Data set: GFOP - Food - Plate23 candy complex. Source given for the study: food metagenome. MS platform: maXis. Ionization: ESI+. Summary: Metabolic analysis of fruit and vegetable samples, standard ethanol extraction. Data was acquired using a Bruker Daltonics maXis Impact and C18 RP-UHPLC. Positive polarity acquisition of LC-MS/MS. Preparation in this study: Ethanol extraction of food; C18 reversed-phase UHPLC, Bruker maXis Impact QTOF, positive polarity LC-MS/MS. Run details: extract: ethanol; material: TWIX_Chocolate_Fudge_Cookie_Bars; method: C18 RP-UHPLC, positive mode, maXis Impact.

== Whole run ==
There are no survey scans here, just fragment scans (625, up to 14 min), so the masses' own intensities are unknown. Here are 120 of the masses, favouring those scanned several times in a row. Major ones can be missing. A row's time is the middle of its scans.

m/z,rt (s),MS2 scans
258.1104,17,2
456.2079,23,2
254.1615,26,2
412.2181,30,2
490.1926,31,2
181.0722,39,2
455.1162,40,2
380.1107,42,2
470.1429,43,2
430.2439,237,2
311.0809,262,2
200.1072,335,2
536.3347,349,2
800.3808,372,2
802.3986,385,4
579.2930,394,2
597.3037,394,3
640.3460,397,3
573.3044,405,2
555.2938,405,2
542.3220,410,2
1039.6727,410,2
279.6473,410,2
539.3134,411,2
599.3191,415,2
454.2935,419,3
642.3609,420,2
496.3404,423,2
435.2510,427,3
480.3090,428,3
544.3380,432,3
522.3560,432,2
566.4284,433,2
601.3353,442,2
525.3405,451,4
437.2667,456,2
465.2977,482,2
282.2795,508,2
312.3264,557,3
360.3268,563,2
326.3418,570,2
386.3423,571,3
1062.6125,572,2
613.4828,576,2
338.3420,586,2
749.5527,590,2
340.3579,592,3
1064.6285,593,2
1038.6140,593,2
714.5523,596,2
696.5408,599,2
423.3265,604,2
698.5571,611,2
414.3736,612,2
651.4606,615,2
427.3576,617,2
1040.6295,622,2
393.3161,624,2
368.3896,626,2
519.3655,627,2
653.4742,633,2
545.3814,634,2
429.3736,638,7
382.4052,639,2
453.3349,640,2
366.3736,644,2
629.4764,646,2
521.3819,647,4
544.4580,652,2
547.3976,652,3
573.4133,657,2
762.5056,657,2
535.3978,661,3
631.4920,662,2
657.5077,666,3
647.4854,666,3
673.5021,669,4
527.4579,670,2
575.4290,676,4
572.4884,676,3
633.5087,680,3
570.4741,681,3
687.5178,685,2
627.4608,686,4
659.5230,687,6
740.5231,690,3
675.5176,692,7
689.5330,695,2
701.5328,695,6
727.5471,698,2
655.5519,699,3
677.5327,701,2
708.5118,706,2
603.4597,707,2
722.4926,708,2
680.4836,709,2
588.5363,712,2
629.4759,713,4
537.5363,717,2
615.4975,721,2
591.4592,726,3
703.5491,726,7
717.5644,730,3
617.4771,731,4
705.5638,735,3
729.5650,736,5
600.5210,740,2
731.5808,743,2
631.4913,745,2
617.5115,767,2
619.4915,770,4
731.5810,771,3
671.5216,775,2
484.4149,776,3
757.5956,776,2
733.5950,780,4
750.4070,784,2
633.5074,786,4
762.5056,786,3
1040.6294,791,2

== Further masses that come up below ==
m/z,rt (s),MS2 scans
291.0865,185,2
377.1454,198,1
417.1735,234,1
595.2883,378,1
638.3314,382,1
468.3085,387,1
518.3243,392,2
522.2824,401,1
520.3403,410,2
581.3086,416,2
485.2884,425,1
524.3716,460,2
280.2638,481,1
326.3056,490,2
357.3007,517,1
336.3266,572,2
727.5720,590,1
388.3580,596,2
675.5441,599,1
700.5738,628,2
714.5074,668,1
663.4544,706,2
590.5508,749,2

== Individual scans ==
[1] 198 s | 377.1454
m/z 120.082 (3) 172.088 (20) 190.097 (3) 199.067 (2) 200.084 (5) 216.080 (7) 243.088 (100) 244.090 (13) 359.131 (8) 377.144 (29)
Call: Putatively Riboflavin (C17H20N4O6, [M+H]+): Cc1cc2nc3c(O)nc(=O)nc-3n(CC(O)C(O)C(O)CO)c2cc1C. Class: Organoheterocyclic compounds > Pteridines and derivatives.
Fragment ions:
172.088 C10H10N3+
190.097 C10H12N3O+
377.144 C17H21N4O6+ (precursor)

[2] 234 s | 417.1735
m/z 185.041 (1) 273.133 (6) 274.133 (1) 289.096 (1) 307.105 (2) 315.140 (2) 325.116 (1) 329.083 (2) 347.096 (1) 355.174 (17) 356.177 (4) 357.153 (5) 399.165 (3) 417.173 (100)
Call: [M+Na]+ of C17H30O10; a weak lead is CCCC(C)OC1OC(COC(=O)CC(C)(O)CC(=O)O)C(O)C(O)C1O or something close to it. Estimated probability 0.61. Class: Saccharolipids.
Fragment ions:
273.133 C13H21O6+
347.096 C12H20NaO10+ (loss of C5H10)
355.174 C16H28NaO7+ (loss of CH2O3)
357.153 C15H26NaO8+ (loss of C2H4O2)
399.165 C17H28NaO9+ (loss of H2O)
417.173 C17H30NaO10+ (precursor)

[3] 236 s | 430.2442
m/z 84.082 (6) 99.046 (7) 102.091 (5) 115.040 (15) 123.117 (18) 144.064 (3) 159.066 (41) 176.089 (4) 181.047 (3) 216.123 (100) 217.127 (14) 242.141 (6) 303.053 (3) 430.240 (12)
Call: Likely COC(=O)CCC(=O)OCCN1C(C)(C)CC(OC(=O)CCC(=O)OC)CC1(C)C (C21H35NO8, [M+H]+). Estimated probability 0.78. Class: Carboxylic acids and derivatives.
Chance of each structure for C21H35NO8 [M+H]+:
0.78 COC(=O)CCC(=O)OCCN1C(C)(C)CC(OC(=O)CCC(=O)OC)CC1(C)C
0.22 something else
Fragment ions:
84.082 C5H10N+ tetrahydropyridinium (piperidine type)
115.040 C5H7O3+
123.117 C9H15+
159.066 C7H11O4+
216.123 C10H18NO4+
430.240 C21H36NO8+ (precursor)

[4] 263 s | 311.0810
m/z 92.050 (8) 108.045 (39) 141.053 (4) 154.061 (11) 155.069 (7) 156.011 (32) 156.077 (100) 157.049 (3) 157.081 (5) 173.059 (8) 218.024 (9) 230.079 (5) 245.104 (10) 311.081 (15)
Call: Likely Sulfadimethoxine, COc1cc(NS(=O)(=O)c2ccc(N)cc2)nc(OC)n1 (C12H14N4O4S, [M+H]+). Estimated probability 0.79. Class: Benzene and substituted derivatives.
Chance of each structure for C12H14N4O4S [M+H]+:
0.79 Sulfadimethoxine, COc1cc(NS(=O)(=O)c2ccc(N)cc2)nc(OC)n1
0.09 sulphamoprine, COc1cc(OC)nc(NS(=O)(=O)c2ccc(N)cc2)n1
0.05 Sulfadoxine, COc1ncnc(NS(=O)(=O)c2ccc(N)cc2)c1OC
0.07 something else
Fragment ions:
92.050 C6H6N+
108.045 C6H6NO+
154.061 C6H8N3O2+
156.011 C6H6NO2S+
156.077 C6H10N3O2+
218.024 C6H8N3O4S+ (loss of C6H7N)
245.104 C12H13N4O2+ (loss of H2O2S)
311.081 C12H15N4O4S+ (precursor)

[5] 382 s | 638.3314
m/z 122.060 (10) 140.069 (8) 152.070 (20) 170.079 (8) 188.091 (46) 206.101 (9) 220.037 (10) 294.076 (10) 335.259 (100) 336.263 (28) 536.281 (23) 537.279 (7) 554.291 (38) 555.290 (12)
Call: [M+H]+ of C29H52NO12P; a weak lead is Hexosyl LPE 18:3, CCC=CCC=CCC=CCCCCCCCC(=O)OC(CO)COP(=O)(O)OCCNC1OC(CO)C(O)C(O)C1O or something close to it. Estimated probability 0.57. Class: Glycerophospholipids.
Chance of each structure for C29H52NO12P [M+H]+:
0.19 Hexosyl LPE 18:3, CCC=CCC=CCC=CCCCCCCCC(=O)OC(CO)COP(=O)(O)OCCNC1OC(CO)C(O)C(O)C1O
0.07 CCC=CCC=CCC=CCCCCCCCC(=O)OCC(O)COP(=O)(O)OCCNCC1(O)OCC(O)C(O)C1O (in silico)
0.04 CCC=CCC=CCC=CCCCCCCCC(=O)OC(CO)COP(=O)(O)OCCNCC1(O)OCC(O)C(O)C1O (in silico)
0.70 something else
Fragment ions:
122.060 C7H8NO+
152.070 C8H10NO2+
188.091 C8H14NO4+
220.037 C7H11NO5P+
294.076 C17H12NO4+
335.259 C21H35O3+
554.291 C28H45NO8P+

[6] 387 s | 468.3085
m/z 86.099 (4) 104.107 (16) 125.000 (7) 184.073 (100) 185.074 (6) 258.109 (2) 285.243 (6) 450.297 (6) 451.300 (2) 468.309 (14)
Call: Fragments are those of a lysophosphatidylcholine. Mass fits LPC 14:0, C22H46NO7P, as [M+H]+. Branching and the place of the chain on the backbone are not determined.
Fragment ions:
104.107 C5H14NO+
125.000 C2H6O4P+
184.073 C5H15NO4P+
285.243 C17H33O3+
468.309 C22H47NO7P+ (precursor)

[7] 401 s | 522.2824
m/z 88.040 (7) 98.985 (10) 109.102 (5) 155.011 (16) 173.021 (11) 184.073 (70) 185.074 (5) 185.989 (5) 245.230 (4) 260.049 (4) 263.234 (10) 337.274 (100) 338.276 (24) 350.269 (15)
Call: A weak lead: LPS 18:2, C24H44NO9P, [M+H]+. Estimated probability 0.65.
Fragment ions:
88.040 C3H6NO2+
98.985 H4O4P+
109.102 C8H13+
155.011 C3H8O5P+
173.021 C3H10O6P+
184.073 C5H15NO4P+
337.274 C21H37O3+
350.269 C21H36NO3+

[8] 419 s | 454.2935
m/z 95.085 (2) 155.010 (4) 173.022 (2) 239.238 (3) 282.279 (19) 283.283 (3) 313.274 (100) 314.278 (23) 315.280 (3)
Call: Lipid: LPE 16:0 (C21H44NO7P, [M+H]+). The spectrum gives chain length, not branching or attachment site.
Fragment ions:
155.010 C3H8O5P+
282.279 C18H36NO+
313.274 C19H37O3+

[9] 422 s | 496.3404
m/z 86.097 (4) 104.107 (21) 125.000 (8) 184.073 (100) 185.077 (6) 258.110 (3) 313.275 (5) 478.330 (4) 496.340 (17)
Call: lysophosphatidylcholine; LPC 16:0; C24H50NO7P; [M+H]+.
Fragment ions:
86.097 C5H12N+
104.107 C5H14NO+
125.000 C2H6O4P+
184.073 C5H15NO4P+
313.275 C19H37O3+
496.340 C24H51NO7P+ (precursor)

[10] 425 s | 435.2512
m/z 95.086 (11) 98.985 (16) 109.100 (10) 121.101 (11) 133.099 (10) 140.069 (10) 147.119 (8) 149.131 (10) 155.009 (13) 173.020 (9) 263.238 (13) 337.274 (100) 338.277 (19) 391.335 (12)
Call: Probably LPA 18:2, C21H39O7P, as [M+H]+. Another ion of the same compound would help confirm this. Estimated probability 0.76.
Fragment ions:
95.086 C7H11+
98.985 H4O4P+
121.101 C9H13+
263.238 C18H31O+
337.274 C21H37O3+ (loss of H3PO4)

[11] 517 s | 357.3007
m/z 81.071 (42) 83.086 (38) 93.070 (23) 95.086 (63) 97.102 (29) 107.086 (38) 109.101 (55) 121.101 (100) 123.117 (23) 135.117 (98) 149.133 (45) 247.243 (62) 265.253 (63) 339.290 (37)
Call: C21H40O4, seen as [M+H]+: MG 18:1. Class: monoacylglycerol.
Fragment ions:
81.071 C6H9+
83.086 C6H11+
93.070 C7H9+
95.086 C7H11+
97.102 C7H13+
107.086 C8H11+
109.101 C8H13+
121.101 C9H13+
123.117 C9H15+
135.117 C10H15+
149.133 C11H17+
247.243 C18H31+
265.253 C18H33O+ (loss of C3H8O3)
339.290 C21H39O3+ (loss of H2O)

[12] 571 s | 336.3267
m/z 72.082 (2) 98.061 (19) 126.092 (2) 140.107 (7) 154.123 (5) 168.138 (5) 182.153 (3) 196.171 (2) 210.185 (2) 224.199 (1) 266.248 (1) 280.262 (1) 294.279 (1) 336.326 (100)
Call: A weak lead: FA 18:1 amide of pyrrolidine, C22H41NO, [M+H]+. Estimated probability 0.56.
Fragment ions:
72.082 C4H10N+
98.061 C5H8NO+
126.092 C7H12NO+
140.107 C8H14NO+
154.123 C9H16NO+
168.138 C10H18NO+
196.171 C12H22NO+
266.248 C17H32NO+ (loss of C5H10)
336.326 C22H42NO+ (precursor)

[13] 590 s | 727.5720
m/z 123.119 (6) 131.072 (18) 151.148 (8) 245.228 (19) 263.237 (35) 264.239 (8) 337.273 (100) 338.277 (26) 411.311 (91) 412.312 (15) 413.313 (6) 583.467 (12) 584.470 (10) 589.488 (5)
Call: A weak lead: SM 34:0;O2, C39H81N2O6P, [M+Na]+. The call may need more than this one scan. Estimated probability 0.57.
Fragment ions:
151.148 C11H19+
245.228 C18H29+
263.237 C18H31O+
337.273 C19H38NaO3+

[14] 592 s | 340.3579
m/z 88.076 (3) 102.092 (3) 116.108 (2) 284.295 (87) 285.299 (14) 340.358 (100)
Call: [M+H]+ of C22H45NO; a weak lead is N-butyloctadecanamide, CCCCCCCCCCCCCCCCCC(=O)NCCCC or something close to it. Estimated probability 0.51.
Chance of each structure for C22H45NO [M+H]+:
0.13 N-butyloctadecanamide, CCCCCCCCCCCCCCCCCC(=O)NCCCC
0.87 something else
Fragment ions:
284.295 C18H38NO+ (loss of C4H8)
340.358 C22H46NO+ (precursor)

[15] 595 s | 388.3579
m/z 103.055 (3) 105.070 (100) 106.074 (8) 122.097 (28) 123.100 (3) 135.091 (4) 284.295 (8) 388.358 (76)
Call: [M+H]+ of C26H45NO; a weak lead is N-(2-phenylethyl)octadecanamide, CCCCCCCCCCCCCCCCCC(=O)NCCc1ccccc1 or something close to it. This structure is predicted, not taken from a compound database. Estimated probability 0.68. Class: Fatty Acyls.
Fragment ions:
105.070 C8H9+
122.097 C8H12N+
388.358 C26H46NO+ (precursor)

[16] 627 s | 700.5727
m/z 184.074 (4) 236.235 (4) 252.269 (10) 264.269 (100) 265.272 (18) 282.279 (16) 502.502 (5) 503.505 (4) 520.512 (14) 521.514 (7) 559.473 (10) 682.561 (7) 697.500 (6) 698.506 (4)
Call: hexosylceramide; HexCer 18:1;O2/16:0; C40H77NO8; [M+H]+.
Fragment ions:
252.269 C17H34N+
264.269 C18H34N+
282.279 C18H36NO+
520.512 C34H66NO2+
682.561 C40H76NO7+ (loss of H2O)

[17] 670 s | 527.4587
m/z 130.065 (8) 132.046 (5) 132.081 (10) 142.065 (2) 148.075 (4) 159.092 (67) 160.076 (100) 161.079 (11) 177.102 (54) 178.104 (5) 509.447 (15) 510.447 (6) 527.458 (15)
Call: [M+H]+ of C34H58N2O2; probably N-lignoceroyl-5-hydroxytryptamide, CCCCCCCCCCCCCCCCCCCCCCCC(=O)NCCc1c[nH]c2ccc(O)cc12 or a near isomer. Estimated probability 0.79. Class: Indoles and derivatives.
Fragment ions:
130.065 C9H8N+
132.081 C9H10N+
148.075 C9H10NO+
159.092 C10H11N2+
160.076 C10H10NO+
177.102 C10H13N2O+
509.447 C34H57N2O+ (loss of H2O)
527.458 C34H59N2O2+ (precursor)

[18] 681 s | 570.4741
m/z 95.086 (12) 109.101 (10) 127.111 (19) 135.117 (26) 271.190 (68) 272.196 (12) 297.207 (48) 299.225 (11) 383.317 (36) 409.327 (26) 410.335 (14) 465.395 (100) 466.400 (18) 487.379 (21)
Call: Lipid: TG 30:1 (C33H60O6, [M+NH4]+).
Fragment ions:
95.086 C7H11+
109.101 C8H13+
135.117 C10H15+
271.190 C15H27O4+
297.207 C17H29O4+
299.225 C20H29NO+•
383.317 C23H43O4+
465.395 C29H53O4+

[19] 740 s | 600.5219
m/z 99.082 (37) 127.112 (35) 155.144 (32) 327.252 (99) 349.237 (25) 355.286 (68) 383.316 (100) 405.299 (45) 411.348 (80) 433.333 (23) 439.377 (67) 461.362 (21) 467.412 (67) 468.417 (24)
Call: [M+NH4]+ of TG 32:0, C35H66O6 (rule-based lipid annotation).
Fragment ions:
99.082 C6H11O+
127.112 C8H15O+
155.144 C10H19O+
355.286 C21H39O4+
383.316 C23H43O4+
411.348 C25H47O4+
467.412 C29H55O4+

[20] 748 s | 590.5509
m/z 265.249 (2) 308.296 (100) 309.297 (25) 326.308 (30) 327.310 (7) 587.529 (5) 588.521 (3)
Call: [M+H]+ of C38H71NO3; a weak lead is 2-[(9Z)-octadecenoylamino]ethyl (9Z)-octadecenoate, CCCCCCCCC=CCCCCCCCC(=O)NCCOC(=O)CCCCCCCC=CCCCCCCCC or something close to it. Estimated probability 0.61. Class: Fatty Acyls.
Fragment ions:
308.296 C20H38NO+

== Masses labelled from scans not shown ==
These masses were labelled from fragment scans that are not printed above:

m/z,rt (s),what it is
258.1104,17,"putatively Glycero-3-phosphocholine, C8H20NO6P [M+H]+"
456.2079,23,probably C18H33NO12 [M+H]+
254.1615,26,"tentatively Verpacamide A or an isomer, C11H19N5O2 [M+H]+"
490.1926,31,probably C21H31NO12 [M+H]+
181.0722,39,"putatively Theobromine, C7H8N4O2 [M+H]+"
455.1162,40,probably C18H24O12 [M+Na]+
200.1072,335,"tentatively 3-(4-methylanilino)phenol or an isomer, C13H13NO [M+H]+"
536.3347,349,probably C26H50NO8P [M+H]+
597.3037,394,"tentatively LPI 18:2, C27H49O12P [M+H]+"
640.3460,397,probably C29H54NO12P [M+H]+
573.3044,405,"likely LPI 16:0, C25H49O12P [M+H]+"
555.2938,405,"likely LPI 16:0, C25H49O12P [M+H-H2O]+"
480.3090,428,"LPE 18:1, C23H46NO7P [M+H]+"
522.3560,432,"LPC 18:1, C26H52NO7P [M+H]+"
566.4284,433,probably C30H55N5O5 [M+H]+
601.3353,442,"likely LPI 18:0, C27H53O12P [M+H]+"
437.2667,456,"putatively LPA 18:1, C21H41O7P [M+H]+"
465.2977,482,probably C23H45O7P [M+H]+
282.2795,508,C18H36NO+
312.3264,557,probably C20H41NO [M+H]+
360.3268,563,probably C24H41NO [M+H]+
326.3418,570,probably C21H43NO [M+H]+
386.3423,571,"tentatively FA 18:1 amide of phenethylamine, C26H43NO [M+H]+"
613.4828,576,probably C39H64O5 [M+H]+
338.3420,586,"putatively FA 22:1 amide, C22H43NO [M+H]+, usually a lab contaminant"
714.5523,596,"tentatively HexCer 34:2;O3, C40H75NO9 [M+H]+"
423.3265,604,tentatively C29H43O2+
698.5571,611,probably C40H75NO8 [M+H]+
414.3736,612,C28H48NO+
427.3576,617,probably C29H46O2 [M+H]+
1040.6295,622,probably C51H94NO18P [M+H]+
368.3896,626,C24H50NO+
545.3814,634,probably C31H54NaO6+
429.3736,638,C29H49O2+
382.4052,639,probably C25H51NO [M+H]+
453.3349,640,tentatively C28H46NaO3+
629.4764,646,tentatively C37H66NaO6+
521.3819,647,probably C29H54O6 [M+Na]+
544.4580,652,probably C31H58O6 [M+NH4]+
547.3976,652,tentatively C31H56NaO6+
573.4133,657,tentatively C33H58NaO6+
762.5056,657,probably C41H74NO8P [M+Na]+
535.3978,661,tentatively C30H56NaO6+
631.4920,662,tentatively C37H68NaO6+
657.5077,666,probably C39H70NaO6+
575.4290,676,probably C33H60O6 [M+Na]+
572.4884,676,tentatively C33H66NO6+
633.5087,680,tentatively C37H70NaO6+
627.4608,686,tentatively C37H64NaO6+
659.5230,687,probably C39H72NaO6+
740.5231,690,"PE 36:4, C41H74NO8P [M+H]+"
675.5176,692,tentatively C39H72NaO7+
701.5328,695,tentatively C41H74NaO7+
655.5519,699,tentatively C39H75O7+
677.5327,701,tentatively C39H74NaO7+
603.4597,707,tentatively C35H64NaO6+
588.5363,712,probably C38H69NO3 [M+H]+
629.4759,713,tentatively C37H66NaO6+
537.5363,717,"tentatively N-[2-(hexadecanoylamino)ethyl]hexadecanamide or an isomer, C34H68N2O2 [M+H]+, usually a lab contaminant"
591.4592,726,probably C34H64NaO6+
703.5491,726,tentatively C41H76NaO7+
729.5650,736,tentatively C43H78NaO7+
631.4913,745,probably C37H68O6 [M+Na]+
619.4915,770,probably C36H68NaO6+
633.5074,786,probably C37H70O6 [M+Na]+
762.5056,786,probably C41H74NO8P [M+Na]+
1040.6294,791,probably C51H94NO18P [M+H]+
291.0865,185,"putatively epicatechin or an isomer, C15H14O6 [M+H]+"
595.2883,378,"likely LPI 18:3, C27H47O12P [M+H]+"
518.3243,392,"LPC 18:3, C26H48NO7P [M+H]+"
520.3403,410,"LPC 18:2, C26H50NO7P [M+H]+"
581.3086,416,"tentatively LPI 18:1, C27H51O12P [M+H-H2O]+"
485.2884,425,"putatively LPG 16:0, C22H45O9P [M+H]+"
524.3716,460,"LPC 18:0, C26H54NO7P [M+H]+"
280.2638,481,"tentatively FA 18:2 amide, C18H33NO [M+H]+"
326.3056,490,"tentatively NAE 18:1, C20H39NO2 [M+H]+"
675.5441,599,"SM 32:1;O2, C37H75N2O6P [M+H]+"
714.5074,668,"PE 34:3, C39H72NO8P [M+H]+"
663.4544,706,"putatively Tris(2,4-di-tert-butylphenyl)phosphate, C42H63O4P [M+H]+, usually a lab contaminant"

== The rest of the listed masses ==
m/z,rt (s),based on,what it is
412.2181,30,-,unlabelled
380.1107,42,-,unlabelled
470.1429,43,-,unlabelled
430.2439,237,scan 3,"likely COC(=O)CCC(=O)OCCN1C(C)(C)CC(OC(=O)CCC(=O)OC)CC1(C)C, C21H35NO8 [M+H]+, usually a lab contaminant"
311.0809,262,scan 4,"likely Sulfadimethoxine, C12H14N4O4S [M+H]+, often an added standard"
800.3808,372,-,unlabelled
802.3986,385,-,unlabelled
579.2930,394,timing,probably [M+H-H2O]+ of the molecule that gives 597.3037 (tentatively LPI 18:2)
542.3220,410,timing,probably [M+Na]+ of the molecule that gives 520.3403 (LPC 18:2)
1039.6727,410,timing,probably [2M+H]+ of the molecule that gives 520.3403 (LPC 18:2)
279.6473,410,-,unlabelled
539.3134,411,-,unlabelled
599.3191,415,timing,probably [M+H]+ of the molecule that gives 581.3086 (tentatively LPI 18:1)
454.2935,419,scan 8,"LPE 16:0, C21H44NO7P [M+H]+"
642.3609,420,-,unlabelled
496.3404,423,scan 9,"LPC 16:0, C24H50NO7P [M+H]+"
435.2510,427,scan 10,"likely LPA 18:2, C21H39O7P [M+H]+"
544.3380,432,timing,probably [M+Na]+ of the molecule that gives 522.3560 (LPC 18:1)
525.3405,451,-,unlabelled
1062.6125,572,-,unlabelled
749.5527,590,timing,probably [M+2Na-H]+ of the molecule that gives 727.5720 (tentatively SM 34:0;O2)
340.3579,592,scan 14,"tentatively N-butyloctadecanamide or an isomer, C22H45NO [M+H]+"
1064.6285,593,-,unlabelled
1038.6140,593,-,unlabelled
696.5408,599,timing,probably [M+H-H2O]+ of the molecule that gives 714.5523 (tentatively HexCer 34:2;O3)
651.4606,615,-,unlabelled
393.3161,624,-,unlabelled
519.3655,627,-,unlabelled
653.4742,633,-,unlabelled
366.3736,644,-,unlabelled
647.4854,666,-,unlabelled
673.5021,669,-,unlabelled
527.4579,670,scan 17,"likely N-lignoceroyl-5-hydroxytryptamide or an isomer, C34H58N2O2 [M+H]+"
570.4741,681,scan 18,"TG 30:1, C33H60O6 [M+NH4]+"
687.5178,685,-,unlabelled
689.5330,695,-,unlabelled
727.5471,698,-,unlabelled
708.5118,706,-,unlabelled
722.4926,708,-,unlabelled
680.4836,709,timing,"probably [M+NH4]+ of the molecule that gives 663.4544 (putatively Tris(2,4-di-tert-butylphenyl)phosphate), usually a lab contaminant"
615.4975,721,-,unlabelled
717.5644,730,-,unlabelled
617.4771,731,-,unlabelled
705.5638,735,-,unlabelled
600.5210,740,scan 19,"TG 32:0, C35H66O6 [M+NH4]+"
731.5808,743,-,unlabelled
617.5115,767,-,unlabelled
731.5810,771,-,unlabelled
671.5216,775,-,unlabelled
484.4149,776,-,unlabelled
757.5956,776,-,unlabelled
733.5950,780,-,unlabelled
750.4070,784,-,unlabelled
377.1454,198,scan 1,"putatively Riboflavin, C17H20N4O6 [M+H]+"
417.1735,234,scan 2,"tentatively CCCC(C)OC1OC(COC(=O)CC(C)(O)CC(=O)O)C(O)C(O)C1O or an isomer, C17H30O10 [M+Na]+"
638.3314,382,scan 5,"tentatively Hexosyl LPE 18:3 or an isomer, C29H52NO12P [M+H]+"
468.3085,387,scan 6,"LPC 14:0, C22H46NO7P [M+H]+"
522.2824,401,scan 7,"tentatively LPS 18:2, C24H44NO9P [M+H]+"
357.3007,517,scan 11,"putatively MG 18:1, C21H40O4 [M+H]+"
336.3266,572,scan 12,"tentatively FA 18:1 amide of pyrrolidine, C22H41NO [M+H]+, usually a lab contaminant"
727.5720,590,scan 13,"tentatively SM 34:0;O2, C39H81N2O6P [M+Na]+"
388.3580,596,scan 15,"tentatively N-(2-phenylethyl)octadecanamide or an isomer, C26H45NO [M+H]+"
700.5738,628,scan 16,"HexCer 18:1;O2/16:0, C40H77NO8 [M+H]+"
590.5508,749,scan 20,"tentatively 2-[(9Z)-octadecenoylamino]ethyl (9Z)-octadecenoate or an isomer, C38H71NO3 [M+H]+"

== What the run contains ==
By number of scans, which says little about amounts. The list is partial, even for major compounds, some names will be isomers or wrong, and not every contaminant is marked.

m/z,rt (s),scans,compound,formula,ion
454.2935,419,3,LPE 16:0,C21H44NO7P,[M+H]+
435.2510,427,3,likely LPA 18:2,C21H39O7P,[M+H]+
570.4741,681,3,TG 30:1,C33H60O6,[M+NH4]+
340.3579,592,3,tentatively N-butyloctadecanamide or an isomer,C22H45NO,[M+H]+
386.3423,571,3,tentatively FA 18:1 amide of phenethylamine,C26H43NO,[M+H]+
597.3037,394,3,tentatively LPI 18:2,C27H49O12P,[M+H]+
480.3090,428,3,LPE 18:1,C23H46NO7P,[M+H]+
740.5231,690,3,PE 36:4,C41H74NO8P,[M+H]+
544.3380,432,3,LPC 18:1,C26H52NO7P,probably [M+Na]+
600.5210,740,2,TG 32:0,C35H66O6,[M+NH4]+
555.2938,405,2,likely LPI 16:0,C25H49O12P,[M+H-H2O]+
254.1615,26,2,tentatively Verpacamide A or an isomer,C11H19N5O2,[M+H]+
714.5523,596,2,tentatively HexCer 34:2;O3,C40H75NO9,[M+H]+
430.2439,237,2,"likely COC(=O)CCC(=O)OCCN1C(C)(C)CC(OC(=O)CCC(=O)OC)CC1(C)C, usually a lab contaminant",C21H35NO8,[M+H]+
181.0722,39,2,putatively Theobromine,C7H8N4O2,[M+H]+
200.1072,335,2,tentatively 3-(4-methylanilino)phenol or an isomer,C13H13NO,[M+H]+
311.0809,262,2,"likely Sulfadimethoxine, often an added standard",C12H14N4O4S,[M+H]+
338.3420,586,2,"putatively FA 22:1 amide, usually a lab contaminant",C22H43NO,[M+H]+
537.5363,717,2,"tentatively N-[2-(hexadecanoylamino)ethyl]hexadecanamide or an isomer, usually a lab contaminant",C34H68N2O2,[M+H]+
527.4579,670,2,likely N-lignoceroyl-5-hydroxytryptamide or an isomer,C34H58N2O2,[M+H]+
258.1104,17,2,putatively Glycero-3-phosphocholine,C8H20NO6P,[M+H]+
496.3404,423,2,LPC 16:0,C24H50NO7P,[M+H]+
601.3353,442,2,likely LPI 18:0,C27H53O12P,[M+H]+
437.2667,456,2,putatively LPA 18:1,C21H41O7P,[M+H]+
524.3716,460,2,LPC 18:0,C26H54NO7P,[M+H]+
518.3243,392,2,LPC 18:3,C26H48NO7P,[M+H]+
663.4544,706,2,"putatively Tris(2,4-di-tert-butylphenyl)phosphate, usually a lab contaminant",C42H63O4P,[M+H]+
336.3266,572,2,"tentatively FA 18:1 amide of pyrrolidine, usually a lab contaminant",C22H41NO,[M+H]+
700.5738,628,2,HexCer 18:1;O2/16:0,C40H77NO8,[M+H]+
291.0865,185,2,putatively epicatechin or an isomer,C15H14O6,[M+H]+
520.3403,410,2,LPC 18:2,C26H50NO7P,[M+H]+
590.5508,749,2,tentatively 2-[(9Z)-octadecenoylamino]ethyl (9Z)-octadecenoate or an isomer,C38H71NO3,[M+H]+
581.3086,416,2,tentatively LPI 18:1,C27H51O12P,[M+H-H2O]+
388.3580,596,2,tentatively N-(2-phenylethyl)octadecanamide or an isomer,C26H45NO,[M+H]+
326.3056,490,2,tentatively NAE 18:1,C20H39NO2,[M+H]+
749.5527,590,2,tentatively SM 34:0;O2,C39H81N2O6P,probably [M+2Na-H]+
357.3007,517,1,putatively MG 18:1,C21H40O4,[M+H]+
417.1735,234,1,tentatively CCCC(C)OC1OC(COC(=O)CC(C)(O)CC(=O)O)C(O)C(O)C1O or an isomer,C17H30O10,[M+Na]+
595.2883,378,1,likely LPI 18:3,C27H47O12P,[M+H]+
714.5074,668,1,PE 34:3,C39H72NO8P,[M+H]+
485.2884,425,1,putatively LPG 16:0,C22H45O9P,[M+H]+
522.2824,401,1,tentatively LPS 18:2,C24H44NO9P,[M+H]+
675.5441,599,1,SM 32:1;O2,C37H75N2O6P,[M+H]+
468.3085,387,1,LPC 14:0,C22H46NO7P,[M+H]+
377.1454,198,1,putatively Riboflavin,C17H20N4O6,[M+H]+
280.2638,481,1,tentatively FA 18:2 amide,C18H33NO,[M+H]+
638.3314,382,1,tentatively Hexosyl LPE 18:3 or an isomer,C29H52NO12P,[M+H]+